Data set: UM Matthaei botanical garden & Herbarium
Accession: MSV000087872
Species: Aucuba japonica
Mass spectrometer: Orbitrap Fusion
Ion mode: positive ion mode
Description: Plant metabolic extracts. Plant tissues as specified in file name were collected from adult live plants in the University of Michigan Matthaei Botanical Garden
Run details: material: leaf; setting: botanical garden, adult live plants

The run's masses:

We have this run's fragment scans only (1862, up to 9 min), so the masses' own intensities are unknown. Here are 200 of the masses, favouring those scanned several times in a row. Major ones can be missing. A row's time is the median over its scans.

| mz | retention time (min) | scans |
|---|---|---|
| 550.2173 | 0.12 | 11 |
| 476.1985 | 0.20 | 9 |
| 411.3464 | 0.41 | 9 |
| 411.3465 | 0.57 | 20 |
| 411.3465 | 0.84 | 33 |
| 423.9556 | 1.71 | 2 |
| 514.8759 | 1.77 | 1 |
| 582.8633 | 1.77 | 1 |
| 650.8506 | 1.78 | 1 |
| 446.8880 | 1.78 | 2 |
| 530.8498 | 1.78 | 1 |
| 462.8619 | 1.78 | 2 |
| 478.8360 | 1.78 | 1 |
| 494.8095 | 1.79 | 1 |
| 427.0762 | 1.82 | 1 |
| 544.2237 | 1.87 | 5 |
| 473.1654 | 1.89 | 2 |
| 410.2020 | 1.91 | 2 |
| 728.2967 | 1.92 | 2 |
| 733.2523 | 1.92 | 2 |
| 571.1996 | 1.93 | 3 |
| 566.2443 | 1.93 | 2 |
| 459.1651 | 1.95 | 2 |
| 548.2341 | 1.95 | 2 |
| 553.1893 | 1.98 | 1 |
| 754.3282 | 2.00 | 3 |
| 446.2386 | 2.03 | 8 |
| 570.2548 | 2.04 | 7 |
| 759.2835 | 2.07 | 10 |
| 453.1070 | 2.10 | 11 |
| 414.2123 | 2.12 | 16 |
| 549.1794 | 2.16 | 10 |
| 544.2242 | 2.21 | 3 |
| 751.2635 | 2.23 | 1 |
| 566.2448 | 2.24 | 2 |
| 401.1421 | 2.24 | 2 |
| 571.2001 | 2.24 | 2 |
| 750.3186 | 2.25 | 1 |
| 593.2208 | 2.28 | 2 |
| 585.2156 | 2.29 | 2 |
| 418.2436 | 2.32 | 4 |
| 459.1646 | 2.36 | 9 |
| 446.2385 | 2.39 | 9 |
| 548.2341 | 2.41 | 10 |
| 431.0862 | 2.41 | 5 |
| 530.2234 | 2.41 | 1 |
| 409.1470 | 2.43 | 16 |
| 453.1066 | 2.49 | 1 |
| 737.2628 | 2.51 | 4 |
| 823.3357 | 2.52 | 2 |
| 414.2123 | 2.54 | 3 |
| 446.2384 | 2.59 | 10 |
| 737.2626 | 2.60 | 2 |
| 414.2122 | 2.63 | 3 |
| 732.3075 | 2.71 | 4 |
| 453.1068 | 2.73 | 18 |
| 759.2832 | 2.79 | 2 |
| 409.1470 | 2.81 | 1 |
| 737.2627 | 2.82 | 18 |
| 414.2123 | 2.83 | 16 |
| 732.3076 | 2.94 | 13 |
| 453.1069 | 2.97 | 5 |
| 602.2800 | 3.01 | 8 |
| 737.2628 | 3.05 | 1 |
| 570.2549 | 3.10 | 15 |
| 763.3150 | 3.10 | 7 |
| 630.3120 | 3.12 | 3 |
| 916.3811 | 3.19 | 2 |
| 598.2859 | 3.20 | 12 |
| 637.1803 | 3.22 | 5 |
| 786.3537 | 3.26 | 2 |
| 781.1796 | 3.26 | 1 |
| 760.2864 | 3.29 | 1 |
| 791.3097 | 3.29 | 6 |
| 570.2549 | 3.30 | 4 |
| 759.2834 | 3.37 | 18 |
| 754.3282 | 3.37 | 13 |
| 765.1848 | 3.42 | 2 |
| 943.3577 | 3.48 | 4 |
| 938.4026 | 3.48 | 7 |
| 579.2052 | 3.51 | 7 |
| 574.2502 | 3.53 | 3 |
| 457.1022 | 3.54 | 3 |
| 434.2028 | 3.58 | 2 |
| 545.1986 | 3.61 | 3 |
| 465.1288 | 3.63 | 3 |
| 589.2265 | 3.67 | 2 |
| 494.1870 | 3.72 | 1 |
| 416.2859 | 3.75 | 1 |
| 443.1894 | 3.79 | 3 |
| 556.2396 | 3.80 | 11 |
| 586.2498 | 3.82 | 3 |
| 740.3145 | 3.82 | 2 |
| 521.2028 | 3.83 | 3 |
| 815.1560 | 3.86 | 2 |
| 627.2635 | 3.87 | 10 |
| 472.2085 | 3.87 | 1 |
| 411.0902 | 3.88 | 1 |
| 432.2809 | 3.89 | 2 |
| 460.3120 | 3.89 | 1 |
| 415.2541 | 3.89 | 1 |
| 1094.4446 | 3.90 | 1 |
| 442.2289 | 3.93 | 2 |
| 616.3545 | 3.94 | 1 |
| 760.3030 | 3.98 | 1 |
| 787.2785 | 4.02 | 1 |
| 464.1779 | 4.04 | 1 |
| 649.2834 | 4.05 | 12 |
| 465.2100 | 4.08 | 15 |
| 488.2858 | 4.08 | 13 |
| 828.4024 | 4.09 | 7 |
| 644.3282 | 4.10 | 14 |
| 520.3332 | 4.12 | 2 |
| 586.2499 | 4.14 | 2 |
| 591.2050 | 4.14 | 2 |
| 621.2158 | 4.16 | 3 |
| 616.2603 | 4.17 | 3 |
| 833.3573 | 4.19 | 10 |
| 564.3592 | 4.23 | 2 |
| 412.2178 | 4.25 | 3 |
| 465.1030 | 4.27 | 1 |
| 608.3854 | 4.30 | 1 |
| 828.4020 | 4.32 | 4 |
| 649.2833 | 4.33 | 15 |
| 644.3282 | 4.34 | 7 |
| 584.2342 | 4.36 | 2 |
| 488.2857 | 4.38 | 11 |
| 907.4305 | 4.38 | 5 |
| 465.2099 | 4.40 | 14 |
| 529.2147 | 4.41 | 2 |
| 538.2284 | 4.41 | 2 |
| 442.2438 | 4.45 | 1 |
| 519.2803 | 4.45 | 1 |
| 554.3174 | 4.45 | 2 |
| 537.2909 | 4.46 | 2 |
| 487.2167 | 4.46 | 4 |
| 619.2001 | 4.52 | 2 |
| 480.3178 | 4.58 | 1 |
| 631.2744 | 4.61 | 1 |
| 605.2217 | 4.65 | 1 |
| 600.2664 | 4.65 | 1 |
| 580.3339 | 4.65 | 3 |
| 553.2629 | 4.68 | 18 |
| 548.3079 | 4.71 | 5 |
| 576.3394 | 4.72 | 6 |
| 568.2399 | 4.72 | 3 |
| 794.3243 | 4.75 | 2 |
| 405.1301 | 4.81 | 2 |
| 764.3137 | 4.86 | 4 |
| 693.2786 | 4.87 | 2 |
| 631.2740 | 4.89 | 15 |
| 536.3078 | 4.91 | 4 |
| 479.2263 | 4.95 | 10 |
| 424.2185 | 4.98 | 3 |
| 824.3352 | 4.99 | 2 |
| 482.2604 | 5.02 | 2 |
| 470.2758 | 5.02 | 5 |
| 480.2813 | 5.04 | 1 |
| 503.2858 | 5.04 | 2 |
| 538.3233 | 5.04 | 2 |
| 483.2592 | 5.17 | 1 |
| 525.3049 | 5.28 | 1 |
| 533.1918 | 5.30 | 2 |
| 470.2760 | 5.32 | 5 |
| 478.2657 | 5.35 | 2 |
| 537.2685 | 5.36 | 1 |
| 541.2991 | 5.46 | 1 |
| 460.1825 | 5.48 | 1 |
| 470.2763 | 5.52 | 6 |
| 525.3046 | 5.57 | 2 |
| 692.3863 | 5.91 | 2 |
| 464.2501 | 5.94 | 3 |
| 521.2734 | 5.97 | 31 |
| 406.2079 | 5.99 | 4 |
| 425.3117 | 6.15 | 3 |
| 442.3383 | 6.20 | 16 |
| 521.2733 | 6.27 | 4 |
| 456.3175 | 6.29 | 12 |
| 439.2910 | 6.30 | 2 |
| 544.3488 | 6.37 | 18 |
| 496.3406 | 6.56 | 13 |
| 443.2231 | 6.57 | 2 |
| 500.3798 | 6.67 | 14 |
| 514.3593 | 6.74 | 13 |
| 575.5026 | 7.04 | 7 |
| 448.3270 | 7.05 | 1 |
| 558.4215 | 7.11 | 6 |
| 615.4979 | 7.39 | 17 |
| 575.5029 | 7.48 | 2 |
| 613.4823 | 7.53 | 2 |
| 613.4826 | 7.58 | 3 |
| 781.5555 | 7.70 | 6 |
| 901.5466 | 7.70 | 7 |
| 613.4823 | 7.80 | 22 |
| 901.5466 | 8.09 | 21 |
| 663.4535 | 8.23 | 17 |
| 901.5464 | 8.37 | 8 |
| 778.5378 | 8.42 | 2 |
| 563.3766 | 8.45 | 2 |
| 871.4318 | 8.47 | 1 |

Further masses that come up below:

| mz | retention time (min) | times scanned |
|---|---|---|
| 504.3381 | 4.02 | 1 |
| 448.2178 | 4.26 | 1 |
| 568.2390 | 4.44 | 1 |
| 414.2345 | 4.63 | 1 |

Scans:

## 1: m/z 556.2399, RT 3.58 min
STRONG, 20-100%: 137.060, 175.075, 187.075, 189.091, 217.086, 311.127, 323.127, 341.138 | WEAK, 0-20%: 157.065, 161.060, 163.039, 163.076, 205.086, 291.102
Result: C26H34O12, [M+NH4]+, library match (level 2). SMILES c1(O)ccc(C(O)C2COC(c3ccc(OC4OC(CO)C(O)C(O)C4O)c(OC)c3)C2CO)cc1OC No standard was run, so an isomer is possible. Belongs to Lignans, neolignans and related compounds / Lignan glycosides.
Annotated peaks: m/z 291.102 C19H15O3+ | m/z 217.086 C13H13O3+ | m/z 205.086 C12H13O3+ | m/z 189.091 C12H13O2+ | m/z 187.075 C12H11O2+ | m/z 175.075 C11H11O2+ | m/z 163.076 C10H11O2+ | m/z 157.065 C11H9O+ | m/z 137.060 C8H9O2+

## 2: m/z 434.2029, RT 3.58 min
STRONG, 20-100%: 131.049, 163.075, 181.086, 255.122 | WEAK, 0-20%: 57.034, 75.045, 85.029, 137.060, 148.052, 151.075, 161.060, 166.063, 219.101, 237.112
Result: Tentatively COc1cc(C=CCO)ccc1OC(CO)COC1OC(CO)C(O)C(O)C1O or a related isomer (C19H28O10, [M+NH4]+). Confidence 0.52.
Possible structures for C19H28O10 [M+NH4]+ (probability): 0.28 COc1cc(C=CCO)ccc1OC(CO)COC1OC(CO)C(O)C(O)C1O | 0.13 COc1cc(C=CCOC(CO)COC2OC(CO)C(O)C(O)C2O)ccc1O | 0.59 other
Annotated peaks: m/z 255.122 C13H19O5+ | m/z 237.112 C13H17O4+ | m/z 219.101 C13H15O3+ | m/z 181.086 C10H13O3+ | m/z 163.075 C10H11O2+ | m/z 161.060 C10H9O2+ | m/z 151.075 C9H11O2+ | m/z 137.060 C8H9O2+ | m/z 131.049 C9H7O+ | m/z 85.029 C4H5O2+ | m/z 75.045 C3H7O2+ | m/z 57.034 C3H5O+

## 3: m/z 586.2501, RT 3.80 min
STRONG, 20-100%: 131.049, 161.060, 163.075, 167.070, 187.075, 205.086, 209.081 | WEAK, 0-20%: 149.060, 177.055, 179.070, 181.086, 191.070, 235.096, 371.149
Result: Tentatively COc1cc(C=CCO)ccc1OC(CO)C(OC1OC(CO)C(O)C(O)C1O)c1cc(OC)c(O)c(OC)c1 or a related isomer (C27H36O13, [M+NH4]+). Confidence 0.52.
Possible structures for C27H36O13 [M+NH4]+ (probability): 0.15 COc1cc(C=CCO)ccc1OC(CO)C(OC1OC(CO)C(O)C(O)C1O)c1cc(OC)c(O)c(OC)c1 | 0.07 COc1cc(C=CCO)ccc1OC(CO)C(O)c1cc(OC)c(OC2OC(CO)C(O)C(O)C2O)c(OC)c1 | 0.04 Guaiacylglycerol beta-sinapyl ether 7-O-glucoside, COc1cc(C(OC2OC(CO)C(O)C(O)C2O)C(CO)Oc2c(OC)cc(C=CCO)cc2OC)ccc1O | 0.03 Citrusin B, COc1cc(C(O)C(CO)Oc2c(OC)cc(C=CCO)cc2OC)ccc1OC1OC(CO)C(O)C(O)C1O | 0.71 other
Annotated peaks: m/z 235.096 C13H15O4+ | m/z 209.081 C11H13O4+ | m/z 205.086 C12H13O3+ | m/z 191.070 C11H11O3+ | m/z 187.075 C12H11O2+ | m/z 181.086 C10H13O3+ | m/z 179.070 C10H11O3+ | m/z 177.055 C10H9O3+ | m/z 167.070 C9H11O3+ | m/z 163.075 C10H11O2+ | m/z 161.060 C10H9O2+ | m/z 149.060 C9H9O2+ | m/z 131.049 C9H7O+

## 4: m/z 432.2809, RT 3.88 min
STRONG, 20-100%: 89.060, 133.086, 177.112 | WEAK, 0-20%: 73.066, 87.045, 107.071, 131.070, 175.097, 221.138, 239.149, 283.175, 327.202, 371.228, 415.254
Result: Likely Nonaethylene glycol, OCCOCCOCCOCCOCCOCCOCCOCCOCCO (C18H38O10, [M+NH4]+). Confidence 0.88. Likely class: Organooxygen compounds.
Possible structures for C18H38O10 [M+NH4]+ (probability): 0.88 Nonaethylene glycol, OCCOCCOCCOCCOCCOCCOCCOCCOCCO | 0.12 other
Annotated peaks: m/z 415.254 C18H39O10+ (loss of NH3) | m/z 221.138 C10H21O5+ from *CCOCCOCCOCCOCCO | m/z 177.112 C8H17O4+ from *CCOCCOCCOCCO | m/z 133.086 C6H13O3+ from *CCOCCOCCO | m/z 89.060 C4H9O2+ from *CCOCCO | m/z 87.045 C4H7O2+

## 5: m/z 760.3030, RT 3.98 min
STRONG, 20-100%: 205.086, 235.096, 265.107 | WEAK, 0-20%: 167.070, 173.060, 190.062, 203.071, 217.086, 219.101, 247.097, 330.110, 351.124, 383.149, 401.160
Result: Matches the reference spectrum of Eleutheroside E. Formula C34H46O18, ion [M+NH4]+, structure C1OC(c2cc(OC)c(OC3OC(CO)C(O)C(O)C3O)c(OC)c2)C2COC(c3cc(OC)c(OC4OC(CO)C(O)C(O)C4O)c(OC)c3)C12. Isomers are not excluded. Compound class: Lignans, neolignans and related compounds > Lignan glycosides.
Annotated peaks: m/z 401.160 C22H25O7+ | m/z 383.149 C22H23O6+ | m/z 351.124 C21H19O5+ | m/z 265.107 C14H17O5+ | m/z 247.097 C14H15O4+ | m/z 235.096 C13H15O4+ | m/z 219.101 C13H15O3+ | m/z 217.086 C13H13O3+ | m/z 205.086 C12H13O3+ | m/z 203.071 C12H11O3+ | m/z 173.060 C11H9O2+ | m/z 167.070 C9H11O3+

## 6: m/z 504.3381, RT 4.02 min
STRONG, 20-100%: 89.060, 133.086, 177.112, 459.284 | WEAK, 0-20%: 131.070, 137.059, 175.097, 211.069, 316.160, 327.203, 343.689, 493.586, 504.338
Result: Tentatively CCOCCOCCOCCOCCOCCOCCOCCOCCOCCOCCO (C22H46O11, [M+NH4]+). Confidence 0.63. Likely class: Organooxygen compounds.
Possible structures for C22H46O11 [M+NH4]+ (probability): 0.63 CCOCCOCCOCCOCCOCCOCCOCCOCCOCCOCCO | 0.03 OCCOCCOCCOCCOCCCCOCCOCCOCCOCCOCCO | 0.34 other
Annotated peaks: m/z 504.338 precursor | m/z 327.203 C14H31O8+ | m/z 316.160 C11H26NO9+ | m/z 177.112 C8H17O4+ | m/z 175.097 C8H15O4+ | m/z 137.059 C8H9O2+ | m/z 133.086 C6H13O3+ | m/z 131.070 C6H11O3+ | m/z 89.060 C4H9O2+

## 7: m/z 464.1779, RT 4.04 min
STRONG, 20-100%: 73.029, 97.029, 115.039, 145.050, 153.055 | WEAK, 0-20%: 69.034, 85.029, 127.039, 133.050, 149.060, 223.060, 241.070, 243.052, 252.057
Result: C19H26O12, seen as [M+NH4]+. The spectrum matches Gaultherin, COC(=O)c1ccccc1OC1OC(COC2OCC(O)C(O)C2O)C(O)C(O)C1O (MSI level 2). Stereochemistry is not determined. Class: Organic oxygen compounds > Organooxygen compounds.
Annotated peaks: m/z 241.070 C11H13O6+ | m/z 223.060 C11H11O5+ | m/z 153.055 C8H9O3+ | m/z 145.050 C6H9O4+ | m/z 133.050 C5H9O4+ | m/z 127.039 C6H7O3+ | m/z 115.039 C5H7O3+ | m/z 97.029 C5H5O2+ | m/z 85.029 C4H5O2+ | m/z 73.029 C3H5O2+ | m/z 69.034 C4H5O+

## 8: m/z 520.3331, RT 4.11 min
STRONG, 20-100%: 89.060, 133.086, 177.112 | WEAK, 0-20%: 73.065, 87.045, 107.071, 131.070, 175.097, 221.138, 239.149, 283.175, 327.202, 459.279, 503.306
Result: Level 2: undecaethylene glycol | C22H46O12 | [M+NH4]+ | OCCOCCOCCOCCOCCOCCOCCOCCOCCOCCOCCO. Belongs to Organic oxygen compounds > Organooxygen compounds.
Annotated peaks: m/z 503.306 C22H47O12+ (loss of NH3) | m/z 221.138 C10H21O5+ from *CCOCCOCCOCCOCCO | m/z 177.112 C8H17O4+ from *CCOCCOCCOCCO | m/z 175.097 C8H15O4+ | m/z 133.086 C6H13O3+ from *CCOCCOCCO | m/z 131.070 C6H11O3+ | m/z 89.060 C4H9O2+ from *CCOCCO | m/z 87.045 C4H7O2+ | m/z 73.065 C4H9O+

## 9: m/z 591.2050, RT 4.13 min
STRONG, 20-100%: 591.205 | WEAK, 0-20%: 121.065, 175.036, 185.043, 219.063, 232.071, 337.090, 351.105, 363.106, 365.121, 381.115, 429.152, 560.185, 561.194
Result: Tentatively Citrusin B, COc1cc(C(O)C(CO)Oc2c(OC)cc(C=CCO)cc2OC)ccc1OC1OC(CO)C(O)C(O)C1O or a related isomer (C27H36O13, [M+Na]+). Confidence 0.61. Likely class: Lignan glycosides.
Annotated peaks: m/z 591.205 precursor | m/z 561.194 C26H34NaO12+ (loss of CH2O) | m/z 429.152 C21H26NaO8+ | m/z 381.115 C16H22NaO9+ | m/z 365.121 C16H22NaO8+ | m/z 363.106 C16H20NaO8+ | m/z 351.105 C15H20NaO8+ | m/z 337.090 C14H18NaO8+ | m/z 232.071 C11H13NaO4+• | m/z 219.063 C10H12NaO4+ | m/z 185.043 C6H10NaO5+ | m/z 175.036 C8H8NaO3+ | m/z 121.065 C8H9O+

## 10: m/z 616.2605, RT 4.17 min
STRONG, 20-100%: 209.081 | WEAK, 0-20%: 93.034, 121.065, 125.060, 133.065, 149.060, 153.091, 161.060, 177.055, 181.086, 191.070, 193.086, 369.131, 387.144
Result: Tentatively COc1cc(C=CCO)cc(OC)c1OC(CO)C(O)c1cc(OC)c(OC2OC(CO)C(O)C(O)C2O)c(OC)c1 or a related isomer (C28H38O14, [M+NH4]+). Confidence 0.52. Likely class: Lignan glycosides.
Possible structures for C28H38O14 [M+NH4]+ (probability): 0.11 COc1cc(C=CCO)cc(OC)c1OC(CO)C(O)c1cc(OC)c(OC2OC(CO)C(O)C(O)C2O)c(OC)c1 | 0.09 COc1cc(C(O)C(COC2OC(CO)C(O)C(O)C2O)Oc2c(OC)cc(C=CCO)cc2OC)cc(OC)c1O | 0.04 COc1cc(C(O)C(CO)Oc2c(OC)cc(C=CCOC3OC(CO)C(O)C(O)C3O)cc2OC)cc(OC)c1O | 0.03 COc1cc(C(O)C(COC2C(O)OC(CO)C(O)C2O)Oc2c(OC)cc(C=CCO)cc2OC)cc(OC)c1O | 0.73 other
Annotated peaks: m/z 209.081 C11H13O4+ | m/z 193.086 C11H13O3+ | m/z 191.070 C11H11O3+ | m/z 181.086 C10H13O3+ | m/z 177.055 C10H9O3+ | m/z 161.060 C10H9O2+ | m/z 153.091 C9H13O2+ | m/z 149.060 C9H9O2+

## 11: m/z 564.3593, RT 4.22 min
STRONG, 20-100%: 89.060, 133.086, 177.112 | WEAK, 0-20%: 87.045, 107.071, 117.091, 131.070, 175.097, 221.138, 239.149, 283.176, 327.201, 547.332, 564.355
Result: Putatively dodecaethylene glycol (C24H50O13, [M+NH4]+): OCCOCCOCCOCCOCCOCCOCCOCCOCCOCCOCCOCCO. Class: Organooxygen compounds.
Annotated peaks: m/z 564.355 precursor | m/z 547.332 C24H51O13+ (loss of NH3) | m/z 221.138 C10H21O5+ from *CCOCCOCCOCCOCCO | m/z 177.112 C8H17O4+ from *CCOCCOCCOCCO | m/z 175.097 C8H15O4+ | m/z 133.086 C6H13O3+ from *CCOCCOCCO | m/z 131.070 C6H11O3+ | m/z 117.091 C6H13O2+ | m/z 89.060 C4H9O2+ from *CCOCCO | m/z 87.045 C4H7O2+

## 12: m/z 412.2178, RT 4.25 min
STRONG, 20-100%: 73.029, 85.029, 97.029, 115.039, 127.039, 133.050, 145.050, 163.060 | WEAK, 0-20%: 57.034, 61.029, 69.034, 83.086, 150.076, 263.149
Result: Neutral formula C17H30O10 ([M+NH4]+); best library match 3-Hexenylvicianoside, SMILES CCC=CCCOC1OC(COC2OCC(O)C(O)C2O)C(O)C(O)C1O. A positional isomer or stereoisomer could give the same spectrum. (Lipids and lipid-like molecules > Fatty Acyls).
Annotated peaks: m/z 263.149 C12H23O6+ | m/z 163.060 C6H11O5+ | m/z 150.076 C5H12NO4+ | m/z 145.050 C6H9O4+ | m/z 133.050 C5H9O4+ | m/z 127.039 C6H7O3+ | m/z 115.039 C5H7O3+ | m/z 97.029 C5H5O2+ | m/z 85.029 C4H5O2+ | m/z 83.086 C6H11+ | m/z 73.029 C3H5O2+ | m/z 69.034 C4H5O+ | m/z 61.029 C2H5O2+ | m/z 57.034 C3H5O+

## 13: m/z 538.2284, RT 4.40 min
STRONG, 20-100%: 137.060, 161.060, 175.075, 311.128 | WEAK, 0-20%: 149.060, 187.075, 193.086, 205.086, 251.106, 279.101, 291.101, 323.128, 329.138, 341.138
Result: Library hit: Dehydrodiconiferyl alcohol 4-O-beta-D-glucopyranoside; C26H32O11; [M+NH4]+; COc1cc(C2Oc3c(OC)cc(C=CCO)cc3C2CO)ccc1OC1OC(CO)C(O)C(O)C1O. Isomers are not excluded. (Phenylpropanoids and polyketides > 2-arylbenzofuran flavonoids).
Annotated peaks: m/z 341.138 C20H21O5+ | m/z 329.138 C19H21O5+ | m/z 311.128 C19H19O4+ | m/z 291.101 C19H15O3+ | m/z 279.101 C18H15O3+ | m/z 251.106 C17H15O2+ | m/z 205.086 C12H13O3+ | m/z 193.086 C11H13O3+ | m/z 187.075 C12H11O2+ | m/z 175.075 C11H11O2+ | m/z 161.060 C10H9O2+ | m/z 149.060 C9H9O2+ | m/z 137.060 C8H9O2+

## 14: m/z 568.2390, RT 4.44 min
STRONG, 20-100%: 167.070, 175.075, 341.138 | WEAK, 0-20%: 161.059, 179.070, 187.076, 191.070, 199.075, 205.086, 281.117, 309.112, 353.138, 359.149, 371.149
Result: Tentatively Scorzonoside, COc1cc(C2Oc3c(OC)cc(C=CCO)cc3C2CO)cc(OC)c1OC1OC(CO)C(O)C(O)C1O or a related isomer (C27H34O12, [M+NH4]+). Confidence 0.52. Likely class: 2-arylbenzofuran flavonoids.
Possible structures for C27H34O12 [M+NH4]+ (probability): 0.13 Scorzonoside, COc1cc(C2Oc3c(OC)cc(C=CCO)cc3C2CO)cc(OC)c1OC1OC(CO)C(O)C(O)C1O | 0.04 COc1cc(C2Oc3c(OC)cc(C=CCO)cc3C2COC2OC(CO)C(O)C(O)C2O)cc(OC)c1O | 0.83 other
Annotated peaks: m/z 371.149 C21H23O6+ | m/z 359.149 C20H23O6+ | m/z 341.138 C20H21O5+ | m/z 309.112 C19H17O4+ | m/z 281.117 C18H17O3+ | m/z 205.086 C12H13O3+ | m/z 199.075 C13H11O2+ | m/z 191.070 C11H11O3+ | m/z 187.076 C12H11O2+ | m/z 179.070 C10H11O3+ | m/z 175.075 C11H11O2+ | m/z 167.070 C9H11O3+ | m/z 161.059 C10H9O2+

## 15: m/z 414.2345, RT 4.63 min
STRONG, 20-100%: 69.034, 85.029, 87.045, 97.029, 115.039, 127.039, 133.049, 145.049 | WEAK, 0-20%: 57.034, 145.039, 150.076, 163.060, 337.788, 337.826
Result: Tentatively hexyl 6-O-pentopyranosylhexopyranoside, CCCCCCOC1OC(COC2OCC(O)C(O)C2O)C(O)C(O)C1O or a related isomer (C17H32O10, [M+NH4]+). Confidence 0.58. Likely class: Fatty Acyls.
Annotated peaks: m/z 163.060 C6H11O5+ | m/z 150.076 C5H12NO4+ | m/z 145.049 C6H9O4+ | m/z 133.049 C5H9O4+ | m/z 127.039 C6H7O3+ | m/z 115.039 C5H7O3+ | m/z 97.029 C5H5O2+ | m/z 87.045 C4H7O2+ | m/z 85.029 C4H5O2+ | m/z 69.034 C4H5O+ | m/z 57.034 C3H5O+

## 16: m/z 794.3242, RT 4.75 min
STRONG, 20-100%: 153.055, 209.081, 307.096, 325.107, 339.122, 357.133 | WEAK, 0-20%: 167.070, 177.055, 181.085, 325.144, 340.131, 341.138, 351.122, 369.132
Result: Tentatively COc1cc(C(O)C(CO)Oc2c(OC)cc(C3OC(c4cc(OC)c(O)c(OC)c4)C4COCC34)cc2OC)ccc1OC1OC(CO)C(O)C(O)C1O or a related isomer (C38H48O17, [M+NH4]+). Confidence 0.51. Likely class: Lignan glycosides.
Annotated peaks: m/z 369.132 C21H21O6+ | m/z 357.133 C20H21O6+ | m/z 351.122 C21H19O5+ | m/z 341.138 C20H21O5+ | m/z 339.122 C20H19O5+ | m/z 325.144 C20H21O4+ | m/z 325.107 C19H17O5+ | m/z 307.096 C19H15O4+ | m/z 209.081 C11H13O4+ | m/z 181.085 C10H13O3+ | m/z 177.055 C10H9O3+ | m/z 167.070 C9H11O3+ | m/z 153.055 C8H9O3+

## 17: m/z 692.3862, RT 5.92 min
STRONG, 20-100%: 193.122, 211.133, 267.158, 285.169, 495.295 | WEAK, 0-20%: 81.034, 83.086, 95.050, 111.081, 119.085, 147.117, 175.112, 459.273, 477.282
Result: Probably MGDG 24:4;O4, C33H54O14, as [M+NH4]+. Confidence 0.80.
Annotated peaks: m/z 495.295 C27H43O8+ | m/z 285.169 C15H25O5+ | m/z 267.158 C15H23O4+ | m/z 211.133 C12H19O3+ | m/z 193.122 C12H17O2+ | m/z 175.112 C12H15O+ | m/z 147.117 C11H15+ | m/z 119.085 C9H11+ | m/z 111.081 C7H11O+ | m/z 95.050 C6H7O+ | m/z 83.086 C6H11+ | m/z 81.034 C5H5O+

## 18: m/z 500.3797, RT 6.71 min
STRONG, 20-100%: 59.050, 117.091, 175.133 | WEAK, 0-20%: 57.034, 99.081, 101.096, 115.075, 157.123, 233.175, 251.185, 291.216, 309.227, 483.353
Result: Likely PPG (8), CC(O)COC(C)COC(C)COC(C)COC(C)COC(C)COC(C)COC(C)CO (C24H50O9, [M+NH4]+). Confidence 0.72. Likely class: Organooxygen compounds.
Possible structures for C24H50O9 [M+NH4]+ (probability): 0.72 PPG (8), CC(O)COC(C)COC(C)COC(C)COC(C)COC(C)COC(C)COC(C)CO | 0.06 CC(O)COC(C)COC(C)COC(C)COCC(C)OCC(C)OCC(C)OCC(C)O | 0.22 other
Annotated peaks: m/z 233.175 C12H25O4+ | m/z 175.133 C9H19O3+ | m/z 117.091 C6H13O2+ | m/z 115.075 C6H11O2+ | m/z 99.081 C6H11O+ | m/z 59.050 C3H7O+ | m/z 57.034 C3H5O+

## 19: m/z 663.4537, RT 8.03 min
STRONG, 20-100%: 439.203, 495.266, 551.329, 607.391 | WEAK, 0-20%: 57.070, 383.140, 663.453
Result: Neutral formula C42H63O4P ([M+H]+); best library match Tris(2,4-di-tert-butylphenyl)phosphate, SMILES CC(C)(C)c1ccc(OP(=O)(Oc2ccc(C(C)(C)C)cc2C(C)(C)C)Oc2ccc(C(C)(C)C)cc2C(C)(C)C)c(C(C)(C)C)c1. Class: Organic acids and derivatives > Organic phosphoric acids and derivatives.
Annotated peaks: m/z 663.453 precursor | m/z 607.391 C38H56O4P+ (loss of C4H8) | m/z 551.329 C34H48O4P+ | m/z 495.266 C30H40O4P+ | m/z 439.203 C26H32O4P+ | m/z 383.140 C22H24O4P+

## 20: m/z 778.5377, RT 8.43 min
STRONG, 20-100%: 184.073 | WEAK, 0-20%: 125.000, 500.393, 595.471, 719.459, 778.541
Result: Fragments are those of a phosphatidylcholine. Mass fits PC 36:6, C44H76NO8P, as [M+H]+.
Annotated peaks: m/z 778.541 precursor | m/z 184.073 C5H15NO4P+

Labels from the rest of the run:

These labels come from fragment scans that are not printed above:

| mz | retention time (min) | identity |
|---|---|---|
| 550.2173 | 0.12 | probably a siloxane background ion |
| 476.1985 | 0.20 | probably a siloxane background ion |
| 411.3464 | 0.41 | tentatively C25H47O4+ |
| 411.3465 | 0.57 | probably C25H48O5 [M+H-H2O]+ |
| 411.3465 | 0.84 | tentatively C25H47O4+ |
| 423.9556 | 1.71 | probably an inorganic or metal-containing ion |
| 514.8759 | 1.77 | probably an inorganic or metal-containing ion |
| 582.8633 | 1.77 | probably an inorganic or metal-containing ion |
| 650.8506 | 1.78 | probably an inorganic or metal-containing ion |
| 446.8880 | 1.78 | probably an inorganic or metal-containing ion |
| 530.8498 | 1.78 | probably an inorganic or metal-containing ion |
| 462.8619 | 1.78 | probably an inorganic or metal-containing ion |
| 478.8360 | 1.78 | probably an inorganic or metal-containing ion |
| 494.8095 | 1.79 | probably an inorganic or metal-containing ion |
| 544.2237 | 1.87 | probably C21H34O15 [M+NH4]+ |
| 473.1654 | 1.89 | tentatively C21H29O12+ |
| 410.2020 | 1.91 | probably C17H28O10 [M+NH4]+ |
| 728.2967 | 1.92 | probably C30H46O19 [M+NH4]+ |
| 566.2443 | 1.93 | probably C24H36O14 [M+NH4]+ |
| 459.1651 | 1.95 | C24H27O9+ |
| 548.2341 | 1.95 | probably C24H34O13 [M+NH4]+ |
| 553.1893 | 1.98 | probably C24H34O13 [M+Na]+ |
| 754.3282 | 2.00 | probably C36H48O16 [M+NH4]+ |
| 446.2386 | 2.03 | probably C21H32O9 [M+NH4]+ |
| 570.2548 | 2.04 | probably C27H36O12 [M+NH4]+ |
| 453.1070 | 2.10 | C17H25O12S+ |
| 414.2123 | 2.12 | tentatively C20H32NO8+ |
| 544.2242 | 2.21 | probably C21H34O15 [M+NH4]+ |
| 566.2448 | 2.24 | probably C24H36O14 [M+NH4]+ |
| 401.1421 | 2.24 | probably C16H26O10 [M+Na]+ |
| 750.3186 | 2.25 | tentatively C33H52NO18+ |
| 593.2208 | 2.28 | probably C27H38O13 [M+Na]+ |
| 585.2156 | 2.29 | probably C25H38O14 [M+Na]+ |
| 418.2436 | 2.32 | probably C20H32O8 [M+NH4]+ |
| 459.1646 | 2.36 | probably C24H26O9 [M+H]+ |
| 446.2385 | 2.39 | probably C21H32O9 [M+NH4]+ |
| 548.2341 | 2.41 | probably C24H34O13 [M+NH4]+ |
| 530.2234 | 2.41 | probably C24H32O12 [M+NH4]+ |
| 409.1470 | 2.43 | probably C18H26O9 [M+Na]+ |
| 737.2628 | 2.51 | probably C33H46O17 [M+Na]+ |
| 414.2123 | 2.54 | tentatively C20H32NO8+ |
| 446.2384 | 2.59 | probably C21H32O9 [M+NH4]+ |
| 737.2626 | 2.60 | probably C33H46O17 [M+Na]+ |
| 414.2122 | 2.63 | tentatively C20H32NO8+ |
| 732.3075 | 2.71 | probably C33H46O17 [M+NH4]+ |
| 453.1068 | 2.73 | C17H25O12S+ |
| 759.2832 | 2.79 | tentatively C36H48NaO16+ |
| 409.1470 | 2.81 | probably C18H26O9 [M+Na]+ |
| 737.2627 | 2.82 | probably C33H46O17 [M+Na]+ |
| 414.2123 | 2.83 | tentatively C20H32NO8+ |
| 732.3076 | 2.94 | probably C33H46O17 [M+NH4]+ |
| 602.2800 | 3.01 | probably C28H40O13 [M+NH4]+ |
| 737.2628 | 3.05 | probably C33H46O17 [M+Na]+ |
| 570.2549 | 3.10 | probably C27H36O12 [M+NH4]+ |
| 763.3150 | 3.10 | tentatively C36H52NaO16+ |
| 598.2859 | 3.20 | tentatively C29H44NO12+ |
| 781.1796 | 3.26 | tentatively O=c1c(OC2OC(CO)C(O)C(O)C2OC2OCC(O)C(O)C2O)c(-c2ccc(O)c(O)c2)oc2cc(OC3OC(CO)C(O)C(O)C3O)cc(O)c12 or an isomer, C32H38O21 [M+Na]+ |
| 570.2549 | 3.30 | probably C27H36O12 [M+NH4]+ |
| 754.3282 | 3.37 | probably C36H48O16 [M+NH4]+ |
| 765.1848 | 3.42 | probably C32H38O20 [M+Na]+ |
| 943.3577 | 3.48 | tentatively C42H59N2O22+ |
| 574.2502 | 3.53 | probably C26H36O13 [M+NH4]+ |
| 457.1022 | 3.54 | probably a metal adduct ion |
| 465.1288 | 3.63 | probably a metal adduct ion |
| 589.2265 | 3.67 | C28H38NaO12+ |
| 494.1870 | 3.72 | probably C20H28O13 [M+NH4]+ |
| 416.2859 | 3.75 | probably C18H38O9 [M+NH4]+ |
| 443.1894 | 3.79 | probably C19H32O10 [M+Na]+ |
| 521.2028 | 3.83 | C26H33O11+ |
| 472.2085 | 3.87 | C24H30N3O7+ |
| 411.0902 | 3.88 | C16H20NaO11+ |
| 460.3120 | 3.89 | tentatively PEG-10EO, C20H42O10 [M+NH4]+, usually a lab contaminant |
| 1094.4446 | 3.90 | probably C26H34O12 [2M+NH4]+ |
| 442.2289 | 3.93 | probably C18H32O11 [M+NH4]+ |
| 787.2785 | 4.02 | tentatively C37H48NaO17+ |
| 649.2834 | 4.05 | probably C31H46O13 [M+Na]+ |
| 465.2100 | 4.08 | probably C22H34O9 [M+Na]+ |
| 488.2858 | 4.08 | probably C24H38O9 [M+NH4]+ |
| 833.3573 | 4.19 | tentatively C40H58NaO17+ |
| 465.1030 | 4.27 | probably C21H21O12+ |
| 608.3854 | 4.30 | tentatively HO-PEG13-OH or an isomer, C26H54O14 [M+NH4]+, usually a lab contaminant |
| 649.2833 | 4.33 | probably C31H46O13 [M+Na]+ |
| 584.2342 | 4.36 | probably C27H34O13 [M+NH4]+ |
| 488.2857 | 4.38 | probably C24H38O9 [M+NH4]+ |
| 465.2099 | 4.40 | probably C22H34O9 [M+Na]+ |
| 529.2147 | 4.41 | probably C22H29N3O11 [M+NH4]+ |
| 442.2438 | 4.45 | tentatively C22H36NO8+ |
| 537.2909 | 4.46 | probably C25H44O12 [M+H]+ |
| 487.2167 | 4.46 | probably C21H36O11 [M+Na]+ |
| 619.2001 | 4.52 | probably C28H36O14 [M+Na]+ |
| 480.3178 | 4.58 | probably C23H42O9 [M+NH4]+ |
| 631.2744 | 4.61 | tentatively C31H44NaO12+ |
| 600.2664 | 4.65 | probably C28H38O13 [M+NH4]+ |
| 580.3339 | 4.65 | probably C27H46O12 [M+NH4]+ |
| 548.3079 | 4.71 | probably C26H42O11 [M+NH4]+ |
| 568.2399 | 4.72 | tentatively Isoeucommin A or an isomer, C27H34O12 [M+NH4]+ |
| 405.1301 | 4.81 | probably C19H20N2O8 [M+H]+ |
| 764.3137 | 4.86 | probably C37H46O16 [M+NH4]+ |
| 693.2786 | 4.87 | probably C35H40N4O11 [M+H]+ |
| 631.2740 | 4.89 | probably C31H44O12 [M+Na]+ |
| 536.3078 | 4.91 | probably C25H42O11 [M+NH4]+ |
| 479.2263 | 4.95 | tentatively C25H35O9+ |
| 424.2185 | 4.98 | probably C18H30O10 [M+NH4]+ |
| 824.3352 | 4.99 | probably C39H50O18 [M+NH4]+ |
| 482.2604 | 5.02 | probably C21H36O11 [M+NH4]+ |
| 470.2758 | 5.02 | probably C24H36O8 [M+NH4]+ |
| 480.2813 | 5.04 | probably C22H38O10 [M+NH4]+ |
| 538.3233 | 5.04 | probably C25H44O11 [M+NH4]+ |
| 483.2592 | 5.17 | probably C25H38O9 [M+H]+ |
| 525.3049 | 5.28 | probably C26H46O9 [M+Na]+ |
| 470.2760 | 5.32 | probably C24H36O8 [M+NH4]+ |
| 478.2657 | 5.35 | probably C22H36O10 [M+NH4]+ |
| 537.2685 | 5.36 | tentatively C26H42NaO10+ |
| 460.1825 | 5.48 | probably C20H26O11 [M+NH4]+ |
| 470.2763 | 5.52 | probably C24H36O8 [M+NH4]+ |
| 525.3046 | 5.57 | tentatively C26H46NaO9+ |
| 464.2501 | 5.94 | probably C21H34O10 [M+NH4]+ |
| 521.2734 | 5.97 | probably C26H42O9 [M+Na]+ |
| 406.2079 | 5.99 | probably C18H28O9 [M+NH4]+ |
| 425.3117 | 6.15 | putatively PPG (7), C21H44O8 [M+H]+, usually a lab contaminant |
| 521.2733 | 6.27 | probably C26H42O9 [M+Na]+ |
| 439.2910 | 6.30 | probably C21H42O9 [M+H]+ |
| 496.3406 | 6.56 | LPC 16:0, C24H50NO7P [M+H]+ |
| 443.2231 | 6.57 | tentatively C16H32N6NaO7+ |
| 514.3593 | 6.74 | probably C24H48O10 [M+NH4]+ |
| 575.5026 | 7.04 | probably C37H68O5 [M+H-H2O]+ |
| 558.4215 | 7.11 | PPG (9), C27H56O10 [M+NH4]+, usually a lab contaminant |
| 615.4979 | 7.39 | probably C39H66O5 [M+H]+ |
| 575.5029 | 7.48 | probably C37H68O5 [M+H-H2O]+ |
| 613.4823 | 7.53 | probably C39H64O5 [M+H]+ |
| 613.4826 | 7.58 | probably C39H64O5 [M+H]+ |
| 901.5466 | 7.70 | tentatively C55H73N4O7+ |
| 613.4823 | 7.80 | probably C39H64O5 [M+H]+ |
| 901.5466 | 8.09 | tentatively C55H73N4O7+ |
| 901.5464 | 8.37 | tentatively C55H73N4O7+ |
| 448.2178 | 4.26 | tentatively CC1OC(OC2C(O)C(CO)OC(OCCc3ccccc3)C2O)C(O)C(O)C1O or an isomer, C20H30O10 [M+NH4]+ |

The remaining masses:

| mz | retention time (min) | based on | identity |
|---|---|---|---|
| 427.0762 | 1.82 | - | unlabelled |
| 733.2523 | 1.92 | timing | probably [M+Na]+ of the molecule that gives 728.2967 (C30H46O19) |
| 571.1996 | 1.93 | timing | probably [M+Na]+ of the molecule that gives 566.2443 (C24H36O14) |
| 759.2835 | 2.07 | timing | probably [M+Na]+ of the molecule that gives 754.3282 (C36H48O16) |
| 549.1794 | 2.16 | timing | probably [M+Na]+ of the molecule that gives 544.2242 (C21H34O15) |
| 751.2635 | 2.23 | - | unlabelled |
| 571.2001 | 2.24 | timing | probably [M+Na]+ of the molecule that gives 566.2448 (C24H36O14) |
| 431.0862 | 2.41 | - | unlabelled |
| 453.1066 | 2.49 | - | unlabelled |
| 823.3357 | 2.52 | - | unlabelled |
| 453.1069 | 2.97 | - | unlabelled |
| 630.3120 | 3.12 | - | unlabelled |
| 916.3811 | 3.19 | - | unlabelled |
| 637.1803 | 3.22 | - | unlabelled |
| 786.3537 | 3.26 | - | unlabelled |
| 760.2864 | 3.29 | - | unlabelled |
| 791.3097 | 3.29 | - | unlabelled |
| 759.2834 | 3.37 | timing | probably [M+Na]+ of the molecule that gives 754.3282 (C36H48O16) |
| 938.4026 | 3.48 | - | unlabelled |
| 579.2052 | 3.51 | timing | probably [M+Na]+ of the molecule that gives 574.2502 (C26H36O13) |
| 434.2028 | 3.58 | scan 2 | tentatively COc1cc(C=CCO)ccc1OC(CO)COC1OC(CO)C(O)C(O)C1O or an isomer, C19H28O10 [M+NH4]+ |
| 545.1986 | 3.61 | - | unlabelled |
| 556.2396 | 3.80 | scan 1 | putatively COc1cc(C(O)C2COC(c3ccc(OC4OC(CO)C(O)C(O)C4O)c(OC)c3)C2CO)ccc1O or an isomer, C26H34O12 [M+NH4]+ |
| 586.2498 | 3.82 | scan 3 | tentatively COc1cc(C=CCO)ccc1OC(CO)C(OC1OC(CO)C(O)C(O)C1O)c1cc(OC)c(O)c(OC)c1 or an isomer, C27H36O13 [M+NH4]+ |
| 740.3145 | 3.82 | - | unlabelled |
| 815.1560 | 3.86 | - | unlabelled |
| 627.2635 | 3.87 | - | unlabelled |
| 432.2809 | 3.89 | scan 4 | likely Nonaethylene glycol, C18H38O10 [M+NH4]+, usually a lab contaminant |
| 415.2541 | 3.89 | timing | probably [M+H]+ of the molecule that gives 432.2809 (likely Nonaethylene glycol), usually a lab contaminant |
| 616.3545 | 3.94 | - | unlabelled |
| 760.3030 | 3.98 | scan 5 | putatively Eleutheroside E or an isomer, C34H46O18 [M+NH4]+ |
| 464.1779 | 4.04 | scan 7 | putatively Gaultherin or an isomer, C19H26O12 [M+NH4]+ |
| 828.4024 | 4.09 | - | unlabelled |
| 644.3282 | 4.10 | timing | probably [M+NH4]+ of the molecule that gives 649.2834 (C31H46O13) |
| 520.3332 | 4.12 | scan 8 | putatively undecaethylene glycol, C22H46O12 [M+NH4]+, usually a lab contaminant |
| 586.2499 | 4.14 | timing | probably [M+NH4]+ of the molecule that gives 591.2050 (tentatively Citrusin B or an isomer) |
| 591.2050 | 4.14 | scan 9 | tentatively Citrusin B or an isomer, C27H36O13 [M+Na]+ |
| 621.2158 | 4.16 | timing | probably [M+Na]+ of the molecule that gives 616.2603 (C28H38O14) |
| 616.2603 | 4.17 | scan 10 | tentatively COc1cc(C=CCO)cc(OC)c1OC(CO)C(O)c1cc(OC)c(OC2OC(CO)C(O)C(O)C2O)c(OC)c1 or an isomer, C28H38O14 [M+NH4]+ |
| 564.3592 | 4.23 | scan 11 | putatively dodecaethylene glycol, C24H50O13 [M+NH4]+, usually a lab contaminant |
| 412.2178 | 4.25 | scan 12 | putatively 3-Hexenylvicianoside or an isomer, C17H30O10 [M+NH4]+ |
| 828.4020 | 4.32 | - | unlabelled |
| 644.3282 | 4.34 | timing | probably [M+NH4]+ of the molecule that gives 649.2833 (C31H46O13) |
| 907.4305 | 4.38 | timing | probably [2M+Na]+ of the molecule that gives 465.2099 (C22H34O9) |
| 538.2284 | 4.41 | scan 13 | putatively Dehydrodiconiferyl alcohol 4-O-beta-D-glucopyranoside or an isomer, C26H32O11 [M+NH4]+ |
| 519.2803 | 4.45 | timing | probably [M+H-H2O]+ of the molecule that gives 537.2909 (C25H44O12) |
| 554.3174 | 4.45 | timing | probably [M+NH4]+ of the molecule that gives 537.2909 (C25H44O12) |
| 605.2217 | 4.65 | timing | probably [M+Na]+ of the molecule that gives 600.2664 (C28H38O13) |
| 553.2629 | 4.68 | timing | probably [M+Na]+ of the molecule that gives 548.3079 (C26H42O11) |
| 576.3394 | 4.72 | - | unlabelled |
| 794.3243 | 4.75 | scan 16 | tentatively COc1cc(C(O)C(CO)Oc2c(OC)cc(C3OC(c4cc(OC)c(O)c(OC)c4)C4COCC34)cc2OC)ccc1OC1OC(CO)C(O)C(O)C1O or an isomer, C38H48O17 [M+NH4]+ |
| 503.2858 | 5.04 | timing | probably [M+H-H2O]+ of the molecule that gives 538.3233 (C25H44O11) |
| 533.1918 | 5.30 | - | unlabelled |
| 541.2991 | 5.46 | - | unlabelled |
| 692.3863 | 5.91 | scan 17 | likely MGDG 24:4;O4, C33H54O14 [M+NH4]+ |
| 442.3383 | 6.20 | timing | probably [M+NH4]+ of the molecule that gives 425.3117 (putatively PPG (7)), usually a lab contaminant |
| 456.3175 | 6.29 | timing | probably [M+NH4]+ of the molecule that gives 439.2910 (C21H42O9) |
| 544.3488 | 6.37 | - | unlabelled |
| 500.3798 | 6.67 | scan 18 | likely PPG (8), C24H50O9 [M+NH4]+, usually a lab contaminant |
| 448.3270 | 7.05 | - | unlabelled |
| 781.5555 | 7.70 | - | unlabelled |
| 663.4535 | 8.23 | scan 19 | putatively Tris(2,4-di-tert-butylphenyl)phosphate, C42H63O4P [M+H]+, usually a lab contaminant |
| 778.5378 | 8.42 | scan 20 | PC 36:6, C44H76NO8P [M+H]+ |
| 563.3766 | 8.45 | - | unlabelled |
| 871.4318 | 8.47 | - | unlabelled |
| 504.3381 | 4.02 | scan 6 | tentatively CCOCCOCCOCCOCCOCCOCCOCCOCCOCCOCCO, C22H46O11 [M+NH4]+, usually a lab contaminant |
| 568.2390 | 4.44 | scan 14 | tentatively Scorzonoside or an isomer, C27H34O12 [M+NH4]+ |
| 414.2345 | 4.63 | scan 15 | tentatively hexyl 6-O-pentopyranosylhexopyranoside or an isomer, C17H32O10 [M+NH4]+ |

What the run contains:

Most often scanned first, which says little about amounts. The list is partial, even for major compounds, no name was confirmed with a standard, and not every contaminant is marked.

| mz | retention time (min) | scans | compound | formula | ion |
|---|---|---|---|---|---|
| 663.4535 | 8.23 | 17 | putatively Tris(2,4-di-tert-butylphenyl)phosphate, usually a lab contaminant | C42H63O4P | [M+H]+ |
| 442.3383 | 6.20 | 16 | putatively PPG (7), usually a lab contaminant | C21H44O8 | probably [M+NH4]+ |
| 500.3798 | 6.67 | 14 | likely PPG (8), usually a lab contaminant | C24H50O9 | [M+NH4]+ |
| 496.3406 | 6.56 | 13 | LPC 16:0 | C24H50NO7P | [M+H]+ |
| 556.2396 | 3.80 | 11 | putatively COc1cc(C(O)C2COC(c3ccc(OC4OC(CO)C(O)C(O)C4O)c(OC)c3)C2CO)ccc1O or an isomer | C26H34O12 | [M+NH4]+ |
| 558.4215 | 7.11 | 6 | PPG (9), usually a lab contaminant | C27H56O10 | [M+NH4]+ |
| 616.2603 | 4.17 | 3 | tentatively COc1cc(C=CCO)cc(OC)c1OC(CO)C(O)c1cc(OC)c(OC2OC(CO)C(O)C(O)C2O)c(OC)c1 or an isomer | C28H38O14 | [M+NH4]+ |
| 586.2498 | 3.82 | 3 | tentatively COc1cc(C=CCO)ccc1OC(CO)C(OC1OC(CO)C(O)C(O)C1O)c1cc(OC)c(O)c(OC)c1 or an isomer | C27H36O13 | [M+NH4]+ |
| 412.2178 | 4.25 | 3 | putatively 3-Hexenylvicianoside or an isomer | C17H30O10 | [M+NH4]+ |
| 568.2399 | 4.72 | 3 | tentatively Isoeucommin A or an isomer | C27H34O12 | [M+NH4]+ |
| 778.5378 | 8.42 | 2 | PC 36:6 | C44H76NO8P | [M+H]+ |
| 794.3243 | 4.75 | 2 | tentatively COc1cc(C(O)C(CO)Oc2c(OC)cc(C3OC(c4cc(OC)c(O)c(OC)c4)C4COCC34)cc2OC)ccc1OC1OC(CO)C(O)C(O)C1O or an isomer | C38H48O17 | [M+NH4]+ |
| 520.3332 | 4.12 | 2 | putatively undecaethylene glycol, usually a lab contaminant | C22H46O12 | [M+NH4]+ |
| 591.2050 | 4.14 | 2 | tentatively Citrusin B or an isomer | C27H36O13 | [M+Na]+ |
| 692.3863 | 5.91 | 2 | likely MGDG 24:4;O4 | C33H54O14 | [M+NH4]+ |
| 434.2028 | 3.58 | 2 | tentatively COc1cc(C=CCO)ccc1OC(CO)COC1OC(CO)C(O)C(O)C1O or an isomer | C19H28O10 | [M+NH4]+ |
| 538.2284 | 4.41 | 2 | putatively Dehydrodiconiferyl alcohol 4-O-beta-D-glucopyranoside or an isomer | C26H32O11 | [M+NH4]+ |
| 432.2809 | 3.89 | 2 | likely Nonaethylene glycol, usually a lab contaminant | C18H38O10 | [M+NH4]+ |
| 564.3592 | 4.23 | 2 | putatively dodecaethylene glycol, usually a lab contaminant | C24H50O13 | [M+NH4]+ |
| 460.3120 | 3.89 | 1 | tentatively PEG-10EO, usually a lab contaminant | C20H42O10 | [M+NH4]+ |
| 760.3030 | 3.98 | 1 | putatively Eleutheroside E or an isomer | C34H46O18 | [M+NH4]+ |
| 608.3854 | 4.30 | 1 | tentatively HO-PEG13-OH or an isomer, usually a lab contaminant | C26H54O14 | [M+NH4]+ |
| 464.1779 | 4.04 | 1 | putatively Gaultherin or an isomer | C19H26O12 | [M+NH4]+ |
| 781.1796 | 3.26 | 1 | tentatively O=c1c(OC2OC(CO)C(O)C(O)C2OC2OCC(O)C(O)C2O)c(-c2ccc(O)c(O)c2)oc2cc(OC3OC(CO)C(O)C(O)C3O)cc(O)c12 or an isomer | C32H38O21 | [M+Na]+ |
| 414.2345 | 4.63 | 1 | tentatively hexyl 6-O-pentopyranosylhexopyranoside or an isomer | C17H32O10 | [M+NH4]+ |
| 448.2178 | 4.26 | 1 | tentatively CC1OC(OC2C(O)C(CO)OC(OCCc3ccccc3)C2O)C(O)C(O)C1O or an isomer | C20H30O10 | [M+NH4]+ |
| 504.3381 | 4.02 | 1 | tentatively CCOCCOCCOCCOCCOCCOCCOCCOCCOCCOCCO, usually a lab contaminant | C22H46O11 | [M+NH4]+ |
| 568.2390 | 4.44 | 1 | tentatively Scorzonoside or an isomer | C27H34O12 | [M+NH4]+ |